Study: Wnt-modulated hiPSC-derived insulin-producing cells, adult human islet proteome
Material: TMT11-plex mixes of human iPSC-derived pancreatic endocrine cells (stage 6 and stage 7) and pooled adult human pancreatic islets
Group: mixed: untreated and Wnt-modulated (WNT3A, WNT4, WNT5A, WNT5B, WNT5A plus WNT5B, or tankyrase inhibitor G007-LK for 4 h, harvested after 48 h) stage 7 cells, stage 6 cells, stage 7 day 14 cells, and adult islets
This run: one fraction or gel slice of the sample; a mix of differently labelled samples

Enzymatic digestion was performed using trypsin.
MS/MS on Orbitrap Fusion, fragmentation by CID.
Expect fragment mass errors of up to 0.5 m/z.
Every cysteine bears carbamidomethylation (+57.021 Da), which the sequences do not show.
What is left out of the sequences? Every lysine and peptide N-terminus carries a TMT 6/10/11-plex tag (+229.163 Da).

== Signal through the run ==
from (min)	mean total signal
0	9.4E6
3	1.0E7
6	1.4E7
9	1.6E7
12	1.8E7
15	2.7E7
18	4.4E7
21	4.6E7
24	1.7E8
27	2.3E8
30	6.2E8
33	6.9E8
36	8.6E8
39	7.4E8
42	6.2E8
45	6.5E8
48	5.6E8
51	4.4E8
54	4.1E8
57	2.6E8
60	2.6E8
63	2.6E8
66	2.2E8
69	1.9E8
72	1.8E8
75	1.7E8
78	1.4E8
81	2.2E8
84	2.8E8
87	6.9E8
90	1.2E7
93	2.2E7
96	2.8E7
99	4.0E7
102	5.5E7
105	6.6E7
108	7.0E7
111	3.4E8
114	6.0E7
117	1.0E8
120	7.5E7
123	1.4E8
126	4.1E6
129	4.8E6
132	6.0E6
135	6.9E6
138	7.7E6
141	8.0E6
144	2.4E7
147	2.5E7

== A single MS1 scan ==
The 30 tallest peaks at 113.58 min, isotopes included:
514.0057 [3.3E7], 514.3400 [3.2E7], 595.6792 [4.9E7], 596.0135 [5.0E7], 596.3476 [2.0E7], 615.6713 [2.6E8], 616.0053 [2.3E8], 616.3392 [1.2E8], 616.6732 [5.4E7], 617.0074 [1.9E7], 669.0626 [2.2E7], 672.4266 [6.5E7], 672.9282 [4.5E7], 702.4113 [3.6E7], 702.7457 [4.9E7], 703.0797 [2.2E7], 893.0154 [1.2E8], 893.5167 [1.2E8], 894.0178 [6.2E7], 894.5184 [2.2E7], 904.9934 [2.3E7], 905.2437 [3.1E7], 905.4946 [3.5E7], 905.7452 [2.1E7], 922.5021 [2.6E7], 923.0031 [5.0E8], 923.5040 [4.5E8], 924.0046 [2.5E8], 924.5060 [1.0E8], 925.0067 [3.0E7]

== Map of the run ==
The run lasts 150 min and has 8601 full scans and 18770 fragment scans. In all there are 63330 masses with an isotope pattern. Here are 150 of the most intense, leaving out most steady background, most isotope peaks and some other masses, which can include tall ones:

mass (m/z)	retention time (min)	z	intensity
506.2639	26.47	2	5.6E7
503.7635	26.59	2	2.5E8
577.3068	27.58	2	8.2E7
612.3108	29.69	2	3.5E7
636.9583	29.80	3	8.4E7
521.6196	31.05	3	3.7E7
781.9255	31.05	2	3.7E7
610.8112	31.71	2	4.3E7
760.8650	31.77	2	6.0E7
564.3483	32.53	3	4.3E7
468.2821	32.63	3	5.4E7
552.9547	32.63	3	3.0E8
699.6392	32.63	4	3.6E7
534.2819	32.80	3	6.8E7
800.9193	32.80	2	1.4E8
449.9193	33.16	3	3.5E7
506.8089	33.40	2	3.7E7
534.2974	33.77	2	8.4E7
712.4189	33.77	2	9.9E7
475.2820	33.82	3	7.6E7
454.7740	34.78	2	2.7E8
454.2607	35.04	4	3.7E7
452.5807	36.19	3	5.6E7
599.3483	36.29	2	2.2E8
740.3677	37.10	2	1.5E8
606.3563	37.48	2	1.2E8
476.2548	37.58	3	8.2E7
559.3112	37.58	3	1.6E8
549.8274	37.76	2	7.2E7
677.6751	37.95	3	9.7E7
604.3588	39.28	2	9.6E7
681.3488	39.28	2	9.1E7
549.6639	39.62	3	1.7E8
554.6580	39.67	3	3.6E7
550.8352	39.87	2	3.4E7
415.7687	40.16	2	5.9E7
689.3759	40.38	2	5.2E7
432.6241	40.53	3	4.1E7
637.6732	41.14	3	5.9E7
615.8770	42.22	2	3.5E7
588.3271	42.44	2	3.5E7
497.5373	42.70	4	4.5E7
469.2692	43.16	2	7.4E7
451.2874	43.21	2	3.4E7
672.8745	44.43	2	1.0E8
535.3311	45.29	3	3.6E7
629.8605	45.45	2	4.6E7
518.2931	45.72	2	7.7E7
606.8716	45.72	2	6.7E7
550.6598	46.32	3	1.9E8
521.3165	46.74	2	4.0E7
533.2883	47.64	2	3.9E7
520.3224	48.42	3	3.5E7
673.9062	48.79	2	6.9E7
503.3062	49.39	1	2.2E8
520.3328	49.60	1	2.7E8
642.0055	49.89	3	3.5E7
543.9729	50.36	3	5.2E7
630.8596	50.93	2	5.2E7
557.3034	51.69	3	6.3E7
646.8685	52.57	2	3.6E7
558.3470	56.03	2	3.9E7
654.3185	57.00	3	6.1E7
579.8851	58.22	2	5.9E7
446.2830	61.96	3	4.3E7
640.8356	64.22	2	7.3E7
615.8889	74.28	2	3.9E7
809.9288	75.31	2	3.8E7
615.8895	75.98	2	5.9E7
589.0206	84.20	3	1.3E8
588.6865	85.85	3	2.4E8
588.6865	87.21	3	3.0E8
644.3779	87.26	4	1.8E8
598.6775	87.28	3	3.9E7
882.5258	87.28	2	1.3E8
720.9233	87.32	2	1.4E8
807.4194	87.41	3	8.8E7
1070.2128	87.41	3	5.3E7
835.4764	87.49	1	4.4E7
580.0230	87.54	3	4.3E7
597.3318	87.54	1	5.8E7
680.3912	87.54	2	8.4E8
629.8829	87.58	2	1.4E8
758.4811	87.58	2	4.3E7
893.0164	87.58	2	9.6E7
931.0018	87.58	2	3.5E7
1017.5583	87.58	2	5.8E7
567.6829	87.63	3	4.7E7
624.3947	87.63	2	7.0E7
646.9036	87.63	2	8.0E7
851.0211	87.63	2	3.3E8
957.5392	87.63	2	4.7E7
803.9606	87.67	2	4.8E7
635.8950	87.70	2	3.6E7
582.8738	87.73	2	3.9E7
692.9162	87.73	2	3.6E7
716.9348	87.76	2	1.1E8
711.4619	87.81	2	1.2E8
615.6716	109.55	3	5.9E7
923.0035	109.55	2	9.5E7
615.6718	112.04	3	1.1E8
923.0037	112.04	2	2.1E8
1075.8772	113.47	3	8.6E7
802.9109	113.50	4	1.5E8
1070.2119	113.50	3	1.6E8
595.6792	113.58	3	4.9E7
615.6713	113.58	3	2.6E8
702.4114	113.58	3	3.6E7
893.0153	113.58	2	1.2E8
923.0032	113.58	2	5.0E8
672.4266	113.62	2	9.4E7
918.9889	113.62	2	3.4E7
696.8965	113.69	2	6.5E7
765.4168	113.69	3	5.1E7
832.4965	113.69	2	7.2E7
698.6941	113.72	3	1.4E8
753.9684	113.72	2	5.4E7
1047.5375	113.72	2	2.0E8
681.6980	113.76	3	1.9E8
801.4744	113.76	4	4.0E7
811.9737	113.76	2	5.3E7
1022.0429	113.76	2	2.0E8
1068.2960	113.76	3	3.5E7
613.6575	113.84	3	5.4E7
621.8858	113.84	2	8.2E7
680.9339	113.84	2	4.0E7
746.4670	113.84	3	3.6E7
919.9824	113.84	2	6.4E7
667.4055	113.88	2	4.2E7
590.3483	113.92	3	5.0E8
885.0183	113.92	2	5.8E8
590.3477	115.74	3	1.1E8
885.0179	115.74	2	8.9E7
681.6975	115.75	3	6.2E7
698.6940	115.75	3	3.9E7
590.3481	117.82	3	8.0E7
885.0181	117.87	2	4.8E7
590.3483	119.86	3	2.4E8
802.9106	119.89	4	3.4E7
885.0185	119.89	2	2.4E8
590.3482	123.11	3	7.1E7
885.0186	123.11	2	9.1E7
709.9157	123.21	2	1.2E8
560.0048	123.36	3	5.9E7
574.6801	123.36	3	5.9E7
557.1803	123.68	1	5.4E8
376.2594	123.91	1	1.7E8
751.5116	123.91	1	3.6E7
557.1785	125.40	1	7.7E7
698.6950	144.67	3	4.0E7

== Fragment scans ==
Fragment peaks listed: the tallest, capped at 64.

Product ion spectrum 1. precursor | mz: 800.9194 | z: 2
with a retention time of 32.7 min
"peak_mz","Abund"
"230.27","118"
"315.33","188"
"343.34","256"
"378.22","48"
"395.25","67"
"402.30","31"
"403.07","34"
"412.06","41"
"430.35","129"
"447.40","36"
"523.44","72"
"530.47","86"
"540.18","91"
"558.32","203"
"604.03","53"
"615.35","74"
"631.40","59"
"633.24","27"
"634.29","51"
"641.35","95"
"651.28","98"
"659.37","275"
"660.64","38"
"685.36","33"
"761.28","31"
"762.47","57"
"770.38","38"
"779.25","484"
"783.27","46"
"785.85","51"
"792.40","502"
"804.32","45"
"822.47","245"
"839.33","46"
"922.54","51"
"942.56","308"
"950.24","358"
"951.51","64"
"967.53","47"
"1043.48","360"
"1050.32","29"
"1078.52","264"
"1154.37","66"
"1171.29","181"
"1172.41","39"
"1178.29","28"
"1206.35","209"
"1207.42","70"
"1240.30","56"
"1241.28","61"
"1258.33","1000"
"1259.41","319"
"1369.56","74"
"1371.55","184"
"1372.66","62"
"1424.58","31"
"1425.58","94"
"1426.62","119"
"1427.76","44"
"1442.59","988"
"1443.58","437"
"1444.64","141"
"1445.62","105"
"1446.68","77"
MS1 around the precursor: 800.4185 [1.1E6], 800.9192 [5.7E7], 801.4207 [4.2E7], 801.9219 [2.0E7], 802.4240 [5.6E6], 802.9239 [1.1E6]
Top candidate: ISQTYQQQYGR
Confidence: 99%
From: Annexin A4 (ANXA4, P09525)
Peak assignments: 315.33 [a1], 343.34 [b1], 378.22 [y3-NH3], 395.25 [y3], 402.30 [a2], 430.35 [b2], 523.44 [y4], 530.47 [a3], 540.18 [b3-H2O], 558.32 [b3], 631.40 [a4], 633.24 [y5-H2O], 634.29 [y5-NH3], 641.35 [b4-H2O], 651.28 [y5], 659.37 [b4], 761.28 [y6-H2O], 762.47 [y6-NH3], 779.25 [y6], 804.32 [b5-H2O], 822.47 [b5], 922.54 [a6], 942.56 [y7], 950.24 [b6], 1043.48 [y8], 1078.52 [b7], 1154.37 [y9-NH3], 1171.29 [y9], 1172.41 [y9 13C], 1206.35 [b8], 1207.42 [b8 13C], 1258.33 [y10], 1259.41 [y10 13C], 1369.56 [b9], 1426.62 [b10], 1427.76 [b10 13C]

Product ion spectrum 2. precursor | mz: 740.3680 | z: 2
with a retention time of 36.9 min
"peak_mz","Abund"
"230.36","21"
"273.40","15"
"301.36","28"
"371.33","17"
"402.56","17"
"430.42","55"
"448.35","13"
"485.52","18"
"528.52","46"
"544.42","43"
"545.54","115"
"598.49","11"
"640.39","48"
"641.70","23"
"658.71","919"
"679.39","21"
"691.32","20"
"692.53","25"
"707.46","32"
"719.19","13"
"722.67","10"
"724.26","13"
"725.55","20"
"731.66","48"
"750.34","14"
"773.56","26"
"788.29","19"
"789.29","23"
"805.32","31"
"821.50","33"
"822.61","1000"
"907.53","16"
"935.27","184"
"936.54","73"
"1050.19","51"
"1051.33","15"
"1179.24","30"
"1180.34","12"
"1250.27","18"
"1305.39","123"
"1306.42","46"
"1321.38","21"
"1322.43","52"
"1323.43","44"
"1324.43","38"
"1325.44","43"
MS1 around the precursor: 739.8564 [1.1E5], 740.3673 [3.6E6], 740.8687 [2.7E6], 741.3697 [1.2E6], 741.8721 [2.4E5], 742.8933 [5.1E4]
Top candidate: AENYDIPSADR
Confidence: 99%
From: Ubiquitin-like modifier-activating enzyme 1 (UBA1, P22314)
Peak assignments: 301.36 [b1], 430.42 [b2], 448.35 [y4], 544.42 [b3], 545.54 [y5], 640.39 [y6-H2O], 658.71 [y6], 679.39 [a4], 707.46 [b4], 731.66 [precursor-H2O^2+], 773.56 [y7], 822.61 [b5], 935.27 [b6], 936.54 [y8], 1305.39 [b10], 1306.42 [b10 13C]

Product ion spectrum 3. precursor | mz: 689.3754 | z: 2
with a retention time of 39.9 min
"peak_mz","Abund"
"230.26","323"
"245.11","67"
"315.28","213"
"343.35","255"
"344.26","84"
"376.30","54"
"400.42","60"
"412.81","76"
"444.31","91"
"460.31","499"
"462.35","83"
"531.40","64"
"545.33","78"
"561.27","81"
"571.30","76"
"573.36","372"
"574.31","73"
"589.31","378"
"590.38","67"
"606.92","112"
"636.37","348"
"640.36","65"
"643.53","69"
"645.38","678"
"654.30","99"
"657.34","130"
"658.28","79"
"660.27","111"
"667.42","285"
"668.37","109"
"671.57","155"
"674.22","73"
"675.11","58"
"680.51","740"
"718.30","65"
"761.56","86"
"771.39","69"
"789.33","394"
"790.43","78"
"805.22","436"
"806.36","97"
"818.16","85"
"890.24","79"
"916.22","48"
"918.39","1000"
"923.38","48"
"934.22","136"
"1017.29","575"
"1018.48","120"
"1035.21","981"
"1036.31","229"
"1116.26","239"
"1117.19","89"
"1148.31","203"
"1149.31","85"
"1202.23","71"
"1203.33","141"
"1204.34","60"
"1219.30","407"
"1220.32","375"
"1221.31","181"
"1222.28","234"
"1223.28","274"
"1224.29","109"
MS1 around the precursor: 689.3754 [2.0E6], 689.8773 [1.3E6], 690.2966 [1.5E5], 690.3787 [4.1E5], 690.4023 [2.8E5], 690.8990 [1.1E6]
Top candidate: ITESEEVVSR
Confidence: 99%
From: Prelamin-A/C (LMNA, P02545)
Peak assignments: 245.11 [y2-NH3], 315.28 [a1], 343.35 [b1], 444.31 [b2], 460.31 [y4], 545.33 [a3], 571.30 [y5-H2O], 573.36 [b3], 574.31 [b3 13C], 589.31 [y5], 590.38 [y5 13C], 660.27 [b4], 680.51 [precursor-H2O^2+], 718.30 [y6], 771.39 [b5-H2O], 789.33 [b5], 790.43 [b5 13C], 805.22 [y7], 806.36 [y7 13C], 916.22 [y8-H2O], 918.39 [b6], 934.22 [y8], 1017.29 [b7], 1018.48 [b7 13C], 1035.21 [y9], 1036.31 [y9 13C], 1203.33 [b9], 1204.34 [b9 13C]

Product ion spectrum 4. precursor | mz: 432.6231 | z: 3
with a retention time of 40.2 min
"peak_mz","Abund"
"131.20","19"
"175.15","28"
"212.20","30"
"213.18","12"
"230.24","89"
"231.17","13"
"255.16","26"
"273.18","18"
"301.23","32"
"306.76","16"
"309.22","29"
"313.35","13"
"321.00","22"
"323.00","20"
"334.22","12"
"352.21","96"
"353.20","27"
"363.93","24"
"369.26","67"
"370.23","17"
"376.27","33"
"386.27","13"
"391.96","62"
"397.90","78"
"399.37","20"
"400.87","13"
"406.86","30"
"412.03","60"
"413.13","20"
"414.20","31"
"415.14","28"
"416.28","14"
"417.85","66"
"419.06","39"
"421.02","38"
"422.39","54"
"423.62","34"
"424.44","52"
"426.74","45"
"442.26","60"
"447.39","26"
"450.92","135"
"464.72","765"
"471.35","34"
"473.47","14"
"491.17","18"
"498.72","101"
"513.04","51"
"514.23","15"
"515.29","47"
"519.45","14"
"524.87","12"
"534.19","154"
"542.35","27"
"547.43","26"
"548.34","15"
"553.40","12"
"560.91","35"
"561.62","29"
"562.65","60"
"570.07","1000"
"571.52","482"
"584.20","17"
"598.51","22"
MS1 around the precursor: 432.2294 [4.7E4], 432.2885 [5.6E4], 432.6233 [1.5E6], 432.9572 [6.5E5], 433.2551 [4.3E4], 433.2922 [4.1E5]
Top candidate: AIGVKPPR
Confidence: 98%
From: Transitional endoplasmic reticulum ATPase (VCP, P55072)
Peak assignments: 175.15 [y1], 301.23 [b1], 352.21 [y3-NH3], 353.20 [y3-NH3 13C], 369.26 [y3], 370.23 [y3 13C], 414.20 [b2], 464.72 [b5^2+], 471.35 [b3], 498.72 [y7^2+]

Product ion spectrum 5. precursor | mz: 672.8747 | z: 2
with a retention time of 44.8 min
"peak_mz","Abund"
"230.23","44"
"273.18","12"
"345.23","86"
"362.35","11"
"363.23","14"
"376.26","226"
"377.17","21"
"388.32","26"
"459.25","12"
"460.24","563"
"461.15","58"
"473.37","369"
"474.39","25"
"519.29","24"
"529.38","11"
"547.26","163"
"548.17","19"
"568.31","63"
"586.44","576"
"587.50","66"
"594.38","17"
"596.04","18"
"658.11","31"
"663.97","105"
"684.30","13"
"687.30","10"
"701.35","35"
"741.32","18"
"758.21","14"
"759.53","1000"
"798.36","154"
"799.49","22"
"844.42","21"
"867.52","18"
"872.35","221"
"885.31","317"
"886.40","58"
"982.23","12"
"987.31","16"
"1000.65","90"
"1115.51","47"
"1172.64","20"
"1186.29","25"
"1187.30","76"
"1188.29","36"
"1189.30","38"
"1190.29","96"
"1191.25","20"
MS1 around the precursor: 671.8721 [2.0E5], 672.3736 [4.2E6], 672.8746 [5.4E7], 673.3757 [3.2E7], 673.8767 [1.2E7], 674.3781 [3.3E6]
Top candidate: DDSPDLPK
Confidence: 99%
From: Albumin (ALB, P02769, Bos taurus), a common contaminant
Peak assignments: 345.23 [b1], 376.26 [y1], 377.17 [y1 13C], 460.24 [b2], 461.15 [b2 13C], 473.37 [y2], 474.39 [y2 13C], 519.29 [a3], 547.26 [b3], 548.17 [b3 13C], 568.31 [y3-H2O], 586.44 [y3], 587.50 [y3 13C], 663.97 [precursor-H2O^2+], 701.35 [y4], 759.53 [b5], 798.36 [y5], 799.49 [y5 13C], 844.42 [a6], 872.35 [b6], 885.31 [y6], 886.40 [y6 13C], 1000.65 [y7]

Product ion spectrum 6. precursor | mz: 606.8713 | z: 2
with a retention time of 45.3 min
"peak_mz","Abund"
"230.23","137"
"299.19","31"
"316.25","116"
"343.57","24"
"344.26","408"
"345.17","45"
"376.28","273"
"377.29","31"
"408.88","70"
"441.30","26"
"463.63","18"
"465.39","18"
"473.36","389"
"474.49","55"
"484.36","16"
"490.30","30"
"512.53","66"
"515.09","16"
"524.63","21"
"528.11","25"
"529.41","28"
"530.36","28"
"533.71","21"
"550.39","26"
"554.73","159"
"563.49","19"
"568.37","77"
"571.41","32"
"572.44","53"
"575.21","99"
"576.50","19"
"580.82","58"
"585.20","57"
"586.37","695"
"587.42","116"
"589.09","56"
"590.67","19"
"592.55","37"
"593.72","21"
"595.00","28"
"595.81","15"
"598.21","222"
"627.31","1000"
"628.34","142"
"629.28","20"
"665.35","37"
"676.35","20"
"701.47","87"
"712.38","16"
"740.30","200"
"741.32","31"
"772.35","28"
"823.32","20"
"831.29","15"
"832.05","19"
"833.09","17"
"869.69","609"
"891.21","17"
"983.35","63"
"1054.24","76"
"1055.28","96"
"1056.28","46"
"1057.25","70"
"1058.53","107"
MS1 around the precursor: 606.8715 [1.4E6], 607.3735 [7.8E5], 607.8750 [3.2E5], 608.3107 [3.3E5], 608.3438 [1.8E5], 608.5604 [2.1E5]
Top candidate: NPADLPK
Confidence: 99%
From: Elongation factor 2 (EEF2, P13639)
Peak assignments: 316.25 [a1], 344.26 [b1], 376.28 [y1], 377.29 [y1 13C], 441.30 [b2], 473.36 [y2], 474.49 [y2 13C], 484.36 [a3], 568.37 [y3-H2O], 586.37 [y3], 587.42 [y3 13C], 598.21 [precursor-H2O^2+], 627.31 [b4], 628.34 [b4 13C], 701.47 [y4], 740.30 [b5], 741.32 [b5 13C], 869.69 [y6]

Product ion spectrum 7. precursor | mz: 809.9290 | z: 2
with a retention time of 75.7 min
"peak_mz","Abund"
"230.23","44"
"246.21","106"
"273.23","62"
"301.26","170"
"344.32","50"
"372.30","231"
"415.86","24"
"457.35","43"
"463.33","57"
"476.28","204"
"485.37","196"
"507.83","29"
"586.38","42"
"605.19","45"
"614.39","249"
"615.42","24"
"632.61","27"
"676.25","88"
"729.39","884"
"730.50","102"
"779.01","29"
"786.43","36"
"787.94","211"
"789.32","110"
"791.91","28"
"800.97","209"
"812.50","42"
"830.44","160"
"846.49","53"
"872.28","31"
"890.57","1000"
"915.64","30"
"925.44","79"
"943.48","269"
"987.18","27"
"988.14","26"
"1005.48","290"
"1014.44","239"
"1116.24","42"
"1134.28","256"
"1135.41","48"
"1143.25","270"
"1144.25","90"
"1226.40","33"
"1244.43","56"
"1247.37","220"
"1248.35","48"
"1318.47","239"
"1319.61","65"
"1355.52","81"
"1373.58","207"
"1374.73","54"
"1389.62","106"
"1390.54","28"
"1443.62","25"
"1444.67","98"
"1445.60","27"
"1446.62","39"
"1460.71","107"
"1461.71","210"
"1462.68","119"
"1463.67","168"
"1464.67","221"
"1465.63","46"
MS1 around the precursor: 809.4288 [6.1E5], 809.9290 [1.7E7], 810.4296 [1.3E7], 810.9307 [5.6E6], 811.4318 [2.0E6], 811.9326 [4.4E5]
Top candidate: AALEDTLAETEAR
Confidence: 99%
From: Keratin, type I cytoskeletal 19 (KRT19, P08727) (or a close relative)
Peak assignments: 246.21 [y2], 273.23 [a1], 301.26 [b1], 344.32 [a2], 372.30 [b2], 457.35 [a3], 476.28 [y4], 485.37 [b3], 586.38 [a4], 605.19 [y5], 614.39 [b4], 615.42 [b4 13C], 676.25 [y6], 729.39 [b5], 730.50 [b5 13C], 789.32 [y7], 800.97 [precursor-H2O^2+], 812.50 [b6-H2O], 830.44 [b6], 890.57 [y8], 925.44 [b7-H2O], 943.48 [b7], 1005.48 [y9], 1014.44 [b8], 1134.28 [y10], 1135.41 [y10 13C], 1247.37 [y11], 1248.35 [y11 13C], 1318.47 [y12], 1319.61 [y12 13C], 1355.52 [b11-H2O], 1373.58 [b11], 1374.73 [b11 13C], 1444.67 [b12], 1445.60 [b12 13C]

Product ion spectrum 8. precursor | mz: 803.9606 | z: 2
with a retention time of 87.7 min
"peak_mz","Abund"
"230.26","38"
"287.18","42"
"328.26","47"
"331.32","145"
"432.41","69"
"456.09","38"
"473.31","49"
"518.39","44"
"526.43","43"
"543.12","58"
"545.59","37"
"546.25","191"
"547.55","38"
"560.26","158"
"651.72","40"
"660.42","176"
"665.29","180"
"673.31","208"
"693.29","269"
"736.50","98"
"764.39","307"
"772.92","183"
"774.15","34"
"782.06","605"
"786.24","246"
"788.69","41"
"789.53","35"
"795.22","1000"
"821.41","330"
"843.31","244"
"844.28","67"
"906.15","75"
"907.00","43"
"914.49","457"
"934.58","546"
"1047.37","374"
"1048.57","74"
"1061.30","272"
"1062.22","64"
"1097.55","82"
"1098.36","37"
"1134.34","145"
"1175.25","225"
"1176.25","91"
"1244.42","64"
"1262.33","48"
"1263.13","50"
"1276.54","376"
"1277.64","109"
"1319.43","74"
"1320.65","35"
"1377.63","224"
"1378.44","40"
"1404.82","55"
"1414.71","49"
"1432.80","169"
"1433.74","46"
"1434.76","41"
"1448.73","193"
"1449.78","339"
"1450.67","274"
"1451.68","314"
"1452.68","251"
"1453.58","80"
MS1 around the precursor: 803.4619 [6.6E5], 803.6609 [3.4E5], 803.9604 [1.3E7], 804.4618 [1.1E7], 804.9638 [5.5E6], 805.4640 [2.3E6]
Top candidate: TTNFAGILSQGLR
Confidence: 99%
From: Poly [ADP-ribose] polymerase 1 (PARP1, P09874)
Peak assignments: 331.32 [b1], 432.41 [b2], 456.09 [y4-NH3], 473.31 [y4], 518.39 [a3], 543.12 [y5-NH3], 546.25 [b3], 560.26 [y5], 665.29 [a4], 673.31 [y6], 693.29 [b4], 736.50 [a5], 764.39 [b5], 786.24 [y7], 795.22 [precursor-H2O^2+], 821.41 [b6], 843.31 [y8], 844.28 [y8 13C], 914.49 [y9], 934.58 [b7], 1047.37 [b8], 1061.30 [y10], 1062.22 [y10 13C], 1134.34 [b9], 1276.54 [y12], 1277.64 [y12 13C], 1404.82 [a12], 1414.71 [b12-H2O], 1432.80 [b12], 1433.74 [b12 13C]

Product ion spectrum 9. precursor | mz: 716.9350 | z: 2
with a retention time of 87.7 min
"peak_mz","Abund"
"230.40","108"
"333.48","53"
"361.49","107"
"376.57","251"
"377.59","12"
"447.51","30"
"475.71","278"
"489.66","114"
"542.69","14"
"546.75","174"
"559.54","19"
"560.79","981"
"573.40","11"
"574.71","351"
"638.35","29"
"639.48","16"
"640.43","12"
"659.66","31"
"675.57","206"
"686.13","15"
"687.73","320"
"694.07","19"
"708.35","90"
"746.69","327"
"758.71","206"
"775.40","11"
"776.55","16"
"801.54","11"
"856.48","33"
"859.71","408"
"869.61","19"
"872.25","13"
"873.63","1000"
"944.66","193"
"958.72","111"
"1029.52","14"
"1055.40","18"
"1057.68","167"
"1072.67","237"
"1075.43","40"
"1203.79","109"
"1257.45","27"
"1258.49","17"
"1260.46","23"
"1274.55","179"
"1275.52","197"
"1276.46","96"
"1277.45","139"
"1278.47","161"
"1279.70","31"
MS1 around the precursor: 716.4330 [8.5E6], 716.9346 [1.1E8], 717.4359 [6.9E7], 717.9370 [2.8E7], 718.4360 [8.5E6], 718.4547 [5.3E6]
Top candidate: MNVLADALK
Confidence: 99%
From: Small ribosomal subunit protein uS8 (RPS15A, P62244)
Peak assignments: 333.48 [a1], 361.49 [b1], 376.57 [y1], 377.59 [y1 13C], 447.51 [a2], 475.71 [b2], 489.66 [y2], 546.75 [a3], 560.79 [y3], 574.71 [b3], 659.66 [a4], 675.57 [y4], 687.73 [b4], 708.35 [precursor-H2O^2+], 746.69 [y5], 758.71 [b5], 856.48 [b6-NH3], 859.71 [y6], 873.63 [b6], 944.66 [b7], 958.72 [y7], 1057.68 [b8], 1072.67 [y8]

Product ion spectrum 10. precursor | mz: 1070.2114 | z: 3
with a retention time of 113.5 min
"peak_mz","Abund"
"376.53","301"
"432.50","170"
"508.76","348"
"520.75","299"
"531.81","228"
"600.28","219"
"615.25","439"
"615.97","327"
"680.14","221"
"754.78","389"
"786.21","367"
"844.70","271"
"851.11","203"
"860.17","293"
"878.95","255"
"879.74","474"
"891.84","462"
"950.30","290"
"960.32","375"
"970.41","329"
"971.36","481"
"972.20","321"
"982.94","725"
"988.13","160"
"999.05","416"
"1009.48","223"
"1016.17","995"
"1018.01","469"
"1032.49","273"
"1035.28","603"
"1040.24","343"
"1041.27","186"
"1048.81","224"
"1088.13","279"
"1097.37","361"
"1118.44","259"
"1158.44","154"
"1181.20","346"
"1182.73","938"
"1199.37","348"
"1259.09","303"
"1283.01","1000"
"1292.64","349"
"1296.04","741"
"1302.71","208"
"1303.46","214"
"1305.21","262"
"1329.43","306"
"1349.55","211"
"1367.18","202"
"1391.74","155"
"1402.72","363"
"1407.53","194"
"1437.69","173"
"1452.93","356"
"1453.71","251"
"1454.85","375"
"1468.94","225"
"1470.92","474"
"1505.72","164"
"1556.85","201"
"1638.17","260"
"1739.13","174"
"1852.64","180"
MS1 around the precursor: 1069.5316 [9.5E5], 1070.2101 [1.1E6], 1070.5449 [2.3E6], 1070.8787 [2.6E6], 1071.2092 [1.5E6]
Top candidate: AYHEQLSVAEITNACFEPANQMVK
Confidence: 99%
From: Tubulin alpha-1B chain (TUBA1B, P68363) (or a close relative)
Peak assignments: 376.53 [y1], 508.76 [y7^2+], 615.25 [b9^2+], 786.21 [b12^2+], 878.95 [b14^2+], 950.30 [b15-H2O^2+ or b15-NH3^2+], 970.41 [y23^3+], 971.36 [b6], 972.20 [b6 13C], 1032.49 [b16^2+], 1088.13 [b17-H2O^2+], 1097.37 [b17^2+], 1181.20 [b19^2+], 1292.64 [y9], 1454.85 [y23^2+], 1470.92 [b11], 1505.72 [y11-H2O]

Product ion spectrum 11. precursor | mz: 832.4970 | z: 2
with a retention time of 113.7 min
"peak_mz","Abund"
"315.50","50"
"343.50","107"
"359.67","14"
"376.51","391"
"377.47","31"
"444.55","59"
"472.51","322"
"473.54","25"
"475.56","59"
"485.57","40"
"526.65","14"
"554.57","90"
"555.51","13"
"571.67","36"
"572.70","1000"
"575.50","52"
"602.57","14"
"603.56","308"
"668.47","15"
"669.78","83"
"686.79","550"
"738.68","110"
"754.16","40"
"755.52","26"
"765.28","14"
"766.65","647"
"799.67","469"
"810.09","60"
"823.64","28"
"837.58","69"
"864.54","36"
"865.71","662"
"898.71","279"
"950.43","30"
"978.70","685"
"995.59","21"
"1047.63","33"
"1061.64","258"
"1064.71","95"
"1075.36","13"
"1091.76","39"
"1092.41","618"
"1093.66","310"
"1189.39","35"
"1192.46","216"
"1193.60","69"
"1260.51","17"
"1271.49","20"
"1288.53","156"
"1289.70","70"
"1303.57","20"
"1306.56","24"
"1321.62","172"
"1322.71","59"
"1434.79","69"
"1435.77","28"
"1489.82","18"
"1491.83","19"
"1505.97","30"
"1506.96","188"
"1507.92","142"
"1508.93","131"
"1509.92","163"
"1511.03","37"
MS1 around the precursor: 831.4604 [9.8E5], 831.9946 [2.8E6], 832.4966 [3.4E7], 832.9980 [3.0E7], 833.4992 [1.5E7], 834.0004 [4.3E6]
Top candidate: LEMYVLNPVK
Confidence: 99%
From: Microtubule-associated protein 1B (MAP1B, P46821)
Peak assignments: 315.50 [a1], 343.50 [b1], 376.51 [y1], 377.47 [y1 13C], 444.55 [a2], 472.51 [b2], 473.54 [b2 13C], 475.56 [y2], 554.57 [y3-H2O], 572.70 [y3], 575.50 [a3], 603.56 [b3], 669.78 [y4-NH3], 686.79 [y4], 738.68 [a4], 766.65 [b4], 799.67 [y5], 823.64 [precursor-H2O^2+], 837.58 [a5], 865.71 [b5], 898.71 [y6], 978.70 [b6], 1061.64 [y7], 1064.71 [a7], 1321.62 [y9], 1322.71 [y9 13C]

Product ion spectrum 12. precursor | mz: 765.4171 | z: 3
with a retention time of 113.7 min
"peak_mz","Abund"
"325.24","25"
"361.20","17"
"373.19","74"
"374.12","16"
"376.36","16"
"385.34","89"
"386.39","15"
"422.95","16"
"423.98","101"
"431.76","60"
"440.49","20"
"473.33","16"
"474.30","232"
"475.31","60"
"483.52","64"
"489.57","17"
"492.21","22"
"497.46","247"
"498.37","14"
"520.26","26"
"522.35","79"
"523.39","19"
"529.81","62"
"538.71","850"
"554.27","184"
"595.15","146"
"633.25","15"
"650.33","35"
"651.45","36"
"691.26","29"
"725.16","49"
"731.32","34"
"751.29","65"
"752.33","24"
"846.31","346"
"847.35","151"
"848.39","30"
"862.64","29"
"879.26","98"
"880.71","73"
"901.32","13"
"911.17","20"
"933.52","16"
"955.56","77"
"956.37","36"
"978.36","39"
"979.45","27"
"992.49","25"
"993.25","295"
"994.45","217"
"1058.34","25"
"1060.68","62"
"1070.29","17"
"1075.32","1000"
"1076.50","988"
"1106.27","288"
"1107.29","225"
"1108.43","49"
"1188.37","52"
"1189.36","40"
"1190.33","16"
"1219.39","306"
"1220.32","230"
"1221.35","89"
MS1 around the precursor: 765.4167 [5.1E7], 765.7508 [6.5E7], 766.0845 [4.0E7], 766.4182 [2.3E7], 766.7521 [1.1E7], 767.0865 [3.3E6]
Top candidate: MIPCDFLIPVQTQHPIR
Confidence: 99%
From: Glucose-6-phosphate isomerase (GPI, P06744)
Peak assignments: 385.34 [y3], 386.39 [y3 13C], 474.30 [b2], 475.31 [b2 13C], 522.35 [y4], 523.39 [y4 13C], 538.71 [y9^2+], 595.15 [y10^2+], 651.45 [y11^2+], 731.32 [b4], 751.29 [y6], 752.33 [y6 13C], 846.31 [b5], 847.35 [b5 13C], 879.26 [y7], 955.56 [b14^2+], 978.36 [y8], 979.45 [y8 13C], 993.25 [b6], 994.45 [b6 13C], 1060.68 [b16^2+], 1075.32 [y9], 1106.27 [b7], 1107.29 [b7 13C], 1188.37 [y10], 1189.36 [y10 13C], 1219.39 [b8], 1220.32 [b8 13C]

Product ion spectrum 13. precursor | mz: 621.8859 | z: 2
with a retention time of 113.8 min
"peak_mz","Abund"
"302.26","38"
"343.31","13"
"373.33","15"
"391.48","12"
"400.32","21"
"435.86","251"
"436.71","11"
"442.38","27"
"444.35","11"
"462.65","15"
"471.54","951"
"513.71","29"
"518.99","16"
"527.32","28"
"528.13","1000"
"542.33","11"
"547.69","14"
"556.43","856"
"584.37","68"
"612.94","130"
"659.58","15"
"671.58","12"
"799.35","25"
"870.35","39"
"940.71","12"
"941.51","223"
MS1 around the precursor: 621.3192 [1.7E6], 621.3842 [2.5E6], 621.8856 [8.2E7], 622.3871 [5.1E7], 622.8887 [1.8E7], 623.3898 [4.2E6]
Top candidate: LVAASQAALGL
Confidence: 90%
From: Albumin (ALB, P02768)
Peak assignments: 302.26 [y3], 373.33 [y4], 442.38 [b2], 556.43 [a4], 584.37 [b4], 612.94 [precursor-H2O^2+], 799.35 [b6], 870.35 [b7], 941.51 [b8]

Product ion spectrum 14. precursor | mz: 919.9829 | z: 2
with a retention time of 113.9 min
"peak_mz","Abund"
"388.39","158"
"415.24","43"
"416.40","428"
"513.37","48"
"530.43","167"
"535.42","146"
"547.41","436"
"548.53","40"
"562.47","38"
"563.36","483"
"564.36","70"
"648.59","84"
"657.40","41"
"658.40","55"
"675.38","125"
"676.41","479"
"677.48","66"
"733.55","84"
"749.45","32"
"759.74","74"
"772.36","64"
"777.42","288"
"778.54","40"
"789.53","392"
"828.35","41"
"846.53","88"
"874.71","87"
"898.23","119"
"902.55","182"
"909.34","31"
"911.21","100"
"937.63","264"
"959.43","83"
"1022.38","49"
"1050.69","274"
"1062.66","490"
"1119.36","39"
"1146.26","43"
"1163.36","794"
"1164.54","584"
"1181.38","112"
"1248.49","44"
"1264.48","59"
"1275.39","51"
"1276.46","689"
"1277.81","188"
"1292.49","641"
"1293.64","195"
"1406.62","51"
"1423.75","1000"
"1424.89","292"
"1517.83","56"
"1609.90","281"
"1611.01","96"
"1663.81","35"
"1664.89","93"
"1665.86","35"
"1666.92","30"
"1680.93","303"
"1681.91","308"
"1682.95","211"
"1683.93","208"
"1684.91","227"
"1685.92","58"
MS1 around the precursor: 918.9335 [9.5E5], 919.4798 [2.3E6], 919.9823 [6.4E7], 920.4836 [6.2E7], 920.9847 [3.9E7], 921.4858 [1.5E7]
Top candidate: WFLTCINQPQFR
Confidence: 99%
From: Elongation factor 1-gamma (EEF1G, P26641)
Peak assignments: 388.39 [a1], 416.40 [b1], 530.43 [y4-NH3], 535.42 [a2], 547.41 [y4], 548.53 [y4 13C], 563.36 [b2], 564.36 [b2 13C], 648.59 [a3], 657.40 [y5-H2O], 675.38 [y5], 676.41 [b3], 677.48 [b3 13C], 749.45 [a4], 772.36 [y6-NH3], 777.42 [b4], 778.54 [b4 13C], 789.53 [y6], 902.55 [y7], 909.34 [a5], 911.21 [precursor-H2O^2+], 937.63 [b5], 1050.69 [b6], 1062.66 [y8], 1163.36 [y9], 1164.54 [y9 13C], 1276.46 [y10], 1292.49 [b8], 1293.64 [b8 13C], 1406.62 [y11-NH3], 1423.75 [y11], 1424.89 [y11 13C], 1517.83 [b10], 1664.89 [b11], 1665.86 [b11 13C]

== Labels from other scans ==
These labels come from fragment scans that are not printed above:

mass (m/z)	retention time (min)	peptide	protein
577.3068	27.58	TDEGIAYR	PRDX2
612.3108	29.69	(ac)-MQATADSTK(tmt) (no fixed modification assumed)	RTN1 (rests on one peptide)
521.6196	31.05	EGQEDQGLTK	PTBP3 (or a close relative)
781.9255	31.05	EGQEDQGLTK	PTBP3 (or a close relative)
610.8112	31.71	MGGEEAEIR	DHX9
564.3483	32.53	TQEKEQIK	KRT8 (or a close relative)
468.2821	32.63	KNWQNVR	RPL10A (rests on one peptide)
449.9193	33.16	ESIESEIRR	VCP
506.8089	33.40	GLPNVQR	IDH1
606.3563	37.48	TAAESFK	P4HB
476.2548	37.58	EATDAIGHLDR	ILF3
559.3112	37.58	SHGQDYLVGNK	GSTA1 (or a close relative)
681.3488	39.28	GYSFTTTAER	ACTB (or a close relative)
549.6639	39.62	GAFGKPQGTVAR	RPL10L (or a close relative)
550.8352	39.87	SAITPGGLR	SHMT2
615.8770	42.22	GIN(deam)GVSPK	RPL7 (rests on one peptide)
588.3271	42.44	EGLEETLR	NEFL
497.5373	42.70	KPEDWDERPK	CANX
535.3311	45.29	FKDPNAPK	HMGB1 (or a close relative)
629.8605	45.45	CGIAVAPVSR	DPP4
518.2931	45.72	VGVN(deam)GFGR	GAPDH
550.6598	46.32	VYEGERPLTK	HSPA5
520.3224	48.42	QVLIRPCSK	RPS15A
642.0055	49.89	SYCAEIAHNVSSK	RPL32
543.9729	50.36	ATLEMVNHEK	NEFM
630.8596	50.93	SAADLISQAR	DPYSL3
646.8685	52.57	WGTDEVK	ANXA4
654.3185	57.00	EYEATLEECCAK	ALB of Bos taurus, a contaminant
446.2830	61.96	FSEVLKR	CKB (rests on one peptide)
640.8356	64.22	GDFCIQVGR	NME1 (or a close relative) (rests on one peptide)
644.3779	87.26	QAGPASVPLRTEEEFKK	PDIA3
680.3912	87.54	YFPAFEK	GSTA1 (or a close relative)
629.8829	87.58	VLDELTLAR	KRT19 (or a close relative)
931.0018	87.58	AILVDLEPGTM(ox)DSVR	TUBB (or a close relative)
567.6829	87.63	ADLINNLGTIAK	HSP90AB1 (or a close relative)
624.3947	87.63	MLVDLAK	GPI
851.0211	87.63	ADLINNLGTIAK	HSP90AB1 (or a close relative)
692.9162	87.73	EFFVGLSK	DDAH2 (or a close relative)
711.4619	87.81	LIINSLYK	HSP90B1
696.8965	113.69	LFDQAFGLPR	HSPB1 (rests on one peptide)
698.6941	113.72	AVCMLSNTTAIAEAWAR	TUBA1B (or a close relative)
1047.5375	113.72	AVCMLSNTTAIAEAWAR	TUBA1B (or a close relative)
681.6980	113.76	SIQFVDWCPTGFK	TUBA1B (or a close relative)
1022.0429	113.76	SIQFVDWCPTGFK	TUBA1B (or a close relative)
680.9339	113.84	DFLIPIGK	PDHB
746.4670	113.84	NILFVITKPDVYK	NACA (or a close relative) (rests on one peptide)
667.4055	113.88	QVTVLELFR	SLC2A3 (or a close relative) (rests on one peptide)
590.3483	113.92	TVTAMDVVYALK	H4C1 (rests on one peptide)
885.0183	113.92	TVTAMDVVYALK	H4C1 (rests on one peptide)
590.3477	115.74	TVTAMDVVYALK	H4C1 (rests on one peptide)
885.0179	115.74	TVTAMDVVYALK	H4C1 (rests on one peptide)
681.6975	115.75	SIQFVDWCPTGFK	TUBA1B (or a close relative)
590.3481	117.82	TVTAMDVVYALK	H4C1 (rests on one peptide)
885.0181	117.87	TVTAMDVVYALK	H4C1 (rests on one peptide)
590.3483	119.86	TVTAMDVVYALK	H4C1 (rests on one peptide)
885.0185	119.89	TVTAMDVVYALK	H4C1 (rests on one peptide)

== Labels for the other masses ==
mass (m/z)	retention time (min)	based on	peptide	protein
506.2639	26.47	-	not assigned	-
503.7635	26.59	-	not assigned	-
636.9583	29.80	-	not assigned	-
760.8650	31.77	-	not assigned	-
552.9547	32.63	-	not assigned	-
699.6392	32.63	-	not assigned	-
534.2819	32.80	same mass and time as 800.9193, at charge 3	ISQTYQQQYGR	ANXA4
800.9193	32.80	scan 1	ISQTYQQQYGR	ANXA4
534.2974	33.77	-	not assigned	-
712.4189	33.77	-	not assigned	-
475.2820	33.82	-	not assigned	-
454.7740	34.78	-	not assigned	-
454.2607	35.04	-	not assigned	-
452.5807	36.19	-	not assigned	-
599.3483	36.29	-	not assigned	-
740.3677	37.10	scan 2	AENYDIPSADR	UBA1
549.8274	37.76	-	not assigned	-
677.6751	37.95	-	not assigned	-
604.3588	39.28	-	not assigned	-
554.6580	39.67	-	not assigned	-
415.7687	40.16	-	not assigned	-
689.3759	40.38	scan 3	ITESEEVVSR	LMNA
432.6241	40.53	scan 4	AIGVKPPR	VCP
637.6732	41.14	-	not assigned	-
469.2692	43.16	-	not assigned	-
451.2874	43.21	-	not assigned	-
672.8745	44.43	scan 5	DDSPDLPK	ALB of Bos taurus, a contaminant
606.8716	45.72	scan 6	NPADLPK	EEF2
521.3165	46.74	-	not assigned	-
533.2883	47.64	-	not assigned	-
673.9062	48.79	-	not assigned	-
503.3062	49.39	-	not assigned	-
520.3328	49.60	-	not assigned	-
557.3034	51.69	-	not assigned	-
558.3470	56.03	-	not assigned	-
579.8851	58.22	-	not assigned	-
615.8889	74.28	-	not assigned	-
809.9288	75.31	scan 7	AALEDTLAETEAR	KRT19 (or a close relative)
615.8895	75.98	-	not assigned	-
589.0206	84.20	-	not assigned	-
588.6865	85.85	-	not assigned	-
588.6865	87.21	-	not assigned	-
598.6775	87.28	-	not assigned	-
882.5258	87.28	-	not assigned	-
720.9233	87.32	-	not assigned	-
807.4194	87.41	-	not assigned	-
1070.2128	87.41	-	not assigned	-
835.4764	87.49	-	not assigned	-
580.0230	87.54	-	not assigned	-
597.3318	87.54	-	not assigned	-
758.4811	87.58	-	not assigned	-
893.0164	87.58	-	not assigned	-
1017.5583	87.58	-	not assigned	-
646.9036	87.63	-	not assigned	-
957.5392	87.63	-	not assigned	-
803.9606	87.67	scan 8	TTNFAGILSQGLR	PARP1
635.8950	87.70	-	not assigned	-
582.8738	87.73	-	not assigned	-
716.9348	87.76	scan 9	MNVLADALK	RPS15A
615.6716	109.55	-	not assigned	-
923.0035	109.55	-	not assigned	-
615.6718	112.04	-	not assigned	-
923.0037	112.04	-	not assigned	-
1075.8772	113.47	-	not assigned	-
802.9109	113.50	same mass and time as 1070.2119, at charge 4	AYHEQLSVAEITNACFEPANQMVK	TUBA1B (or a close relative)
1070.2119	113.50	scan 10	AYHEQLSVAEITNACFEPANQMVK	TUBA1B (or a close relative)
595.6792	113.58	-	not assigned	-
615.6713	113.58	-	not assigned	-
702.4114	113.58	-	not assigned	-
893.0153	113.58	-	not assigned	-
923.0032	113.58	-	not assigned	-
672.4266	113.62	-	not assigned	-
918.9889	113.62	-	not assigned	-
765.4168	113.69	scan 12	MIPCDFLIPVQTQHPIR	GPI
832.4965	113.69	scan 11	LEMYVLNPVK	MAP1B
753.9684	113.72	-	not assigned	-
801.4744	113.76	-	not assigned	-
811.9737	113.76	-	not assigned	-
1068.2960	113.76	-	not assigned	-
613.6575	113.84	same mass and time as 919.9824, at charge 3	WFLTCINQPQFR	EEF1G
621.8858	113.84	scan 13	LVAASQAALGL	ALB
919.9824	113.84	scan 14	WFLTCINQPQFR	EEF1G
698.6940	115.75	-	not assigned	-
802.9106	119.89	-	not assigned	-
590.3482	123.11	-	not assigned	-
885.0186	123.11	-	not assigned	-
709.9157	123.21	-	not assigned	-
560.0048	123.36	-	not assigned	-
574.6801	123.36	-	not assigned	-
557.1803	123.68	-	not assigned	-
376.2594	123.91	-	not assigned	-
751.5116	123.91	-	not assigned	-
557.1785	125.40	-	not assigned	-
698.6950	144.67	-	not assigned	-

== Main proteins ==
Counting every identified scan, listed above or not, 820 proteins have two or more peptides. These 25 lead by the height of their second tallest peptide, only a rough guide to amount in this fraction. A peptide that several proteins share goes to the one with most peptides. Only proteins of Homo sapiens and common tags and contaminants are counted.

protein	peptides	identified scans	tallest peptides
Tubulin alpha-1B chain (TUBA1B, P68363) (or a close relative)	9	65	3.3E8 2.0E8 2.0E8
Glutathione S-transferase A1 (GSTA1, P08263) (or a close relative)	4	5	8.4E8 1.6E8 1.2E7
Tubulin beta chain (TUBB, P07437) (or a close relative)	6	53	7.2E8 1.5E8 2.3E6
Endoplasmic reticulum chaperone BiP (HSPA5, P11021)	5	5	1.9E8 9.4E7 2.2E7
Actin, cytoplasmic 1 (ACTB, P60709)	9	30	1.5E8 9.1E7 2.1E7
Elongation factor 1-gamma (EEF1G, P26641)	5	6	7.6E7 6.4E7 8.9E5
Albumin (ALB, P02769, Bos taurus), a common contaminant	14	42	1.0E8 6.1E7 3.3E7
Glucose-6-phosphate isomerase (GPI, P06744)	3	7	7.0E7 5.1E7 0
Keratin, type I cytoskeletal 19 (KRT19, P08727)	8	18	1.4E8 3.8E7 2.1E7
Annexin A4 (ANXA4, P09525)	5	5	1.4E8 3.6E7 2.2E7
Transitional endoplasmic reticulum ATPase (VCP, P55072)	7	20	4.1E7 3.5E7 1.2E7
Small ribosomal subunit protein uS8 (RPS15A, P62244)	3	4	1.1E8 3.5E7 4.4E6
Albumin (ALB, P02768)	14	24	8.2E7 3.3E7 8.2E6
Heat shock protein HSP 90-beta (HSP90AB1, P08238) (or a close relative)	10	36	3.3E8 3.2E7 4.4E6
Interleukin enhancer-binding factor 3 (ILF3, Q12906)	6	7	8.2E7 3.1E7 1.6E7
Calnexin (CANX, P27824)	4	5	4.5E7 3.0E7 1.7E7
14-3-3 protein beta/alpha (YWHAB, P31946)	6	10	2.8E7 2.6E7 6.7E6
Ubiquitin-like modifier-activating enzyme 1 (UBA1, P22314)	3	4	1.5E8 2.4E7 2.4E5
Tropomyosin beta chain (TPM2, P07951) (or a close relative)	4	5	2.5E7 2.3E7 1.4E7
Cytoplasmic dynein 1 heavy chain 1 (DYNC1H1, Q14204)	20	31	3.0E7 1.9E7 6.8E6
Protein disulfide-isomerase (P4HB, P07237)	6	30	1.2E8 1.8E7 6.0E6
Protein disulfide-isomerase A3 (PDIA3, P30101)	4	11	1.8E8 1.8E7 7.4E6
Pyruvate dehydrogenase E1 component subunit beta, mitochondrial (PDHB, P11177)	4	5	4.0E7 1.7E7 1.2E5
Dihydropyrimidinase-related protein 3 (DPYSL3, Q14195)	5	11	5.2E7 1.6E7 3.5E6
Spliceosome RNA helicase DDX39B (DDX39B, Q13838)	5	7	2.2E7 1.4E7 1.1E7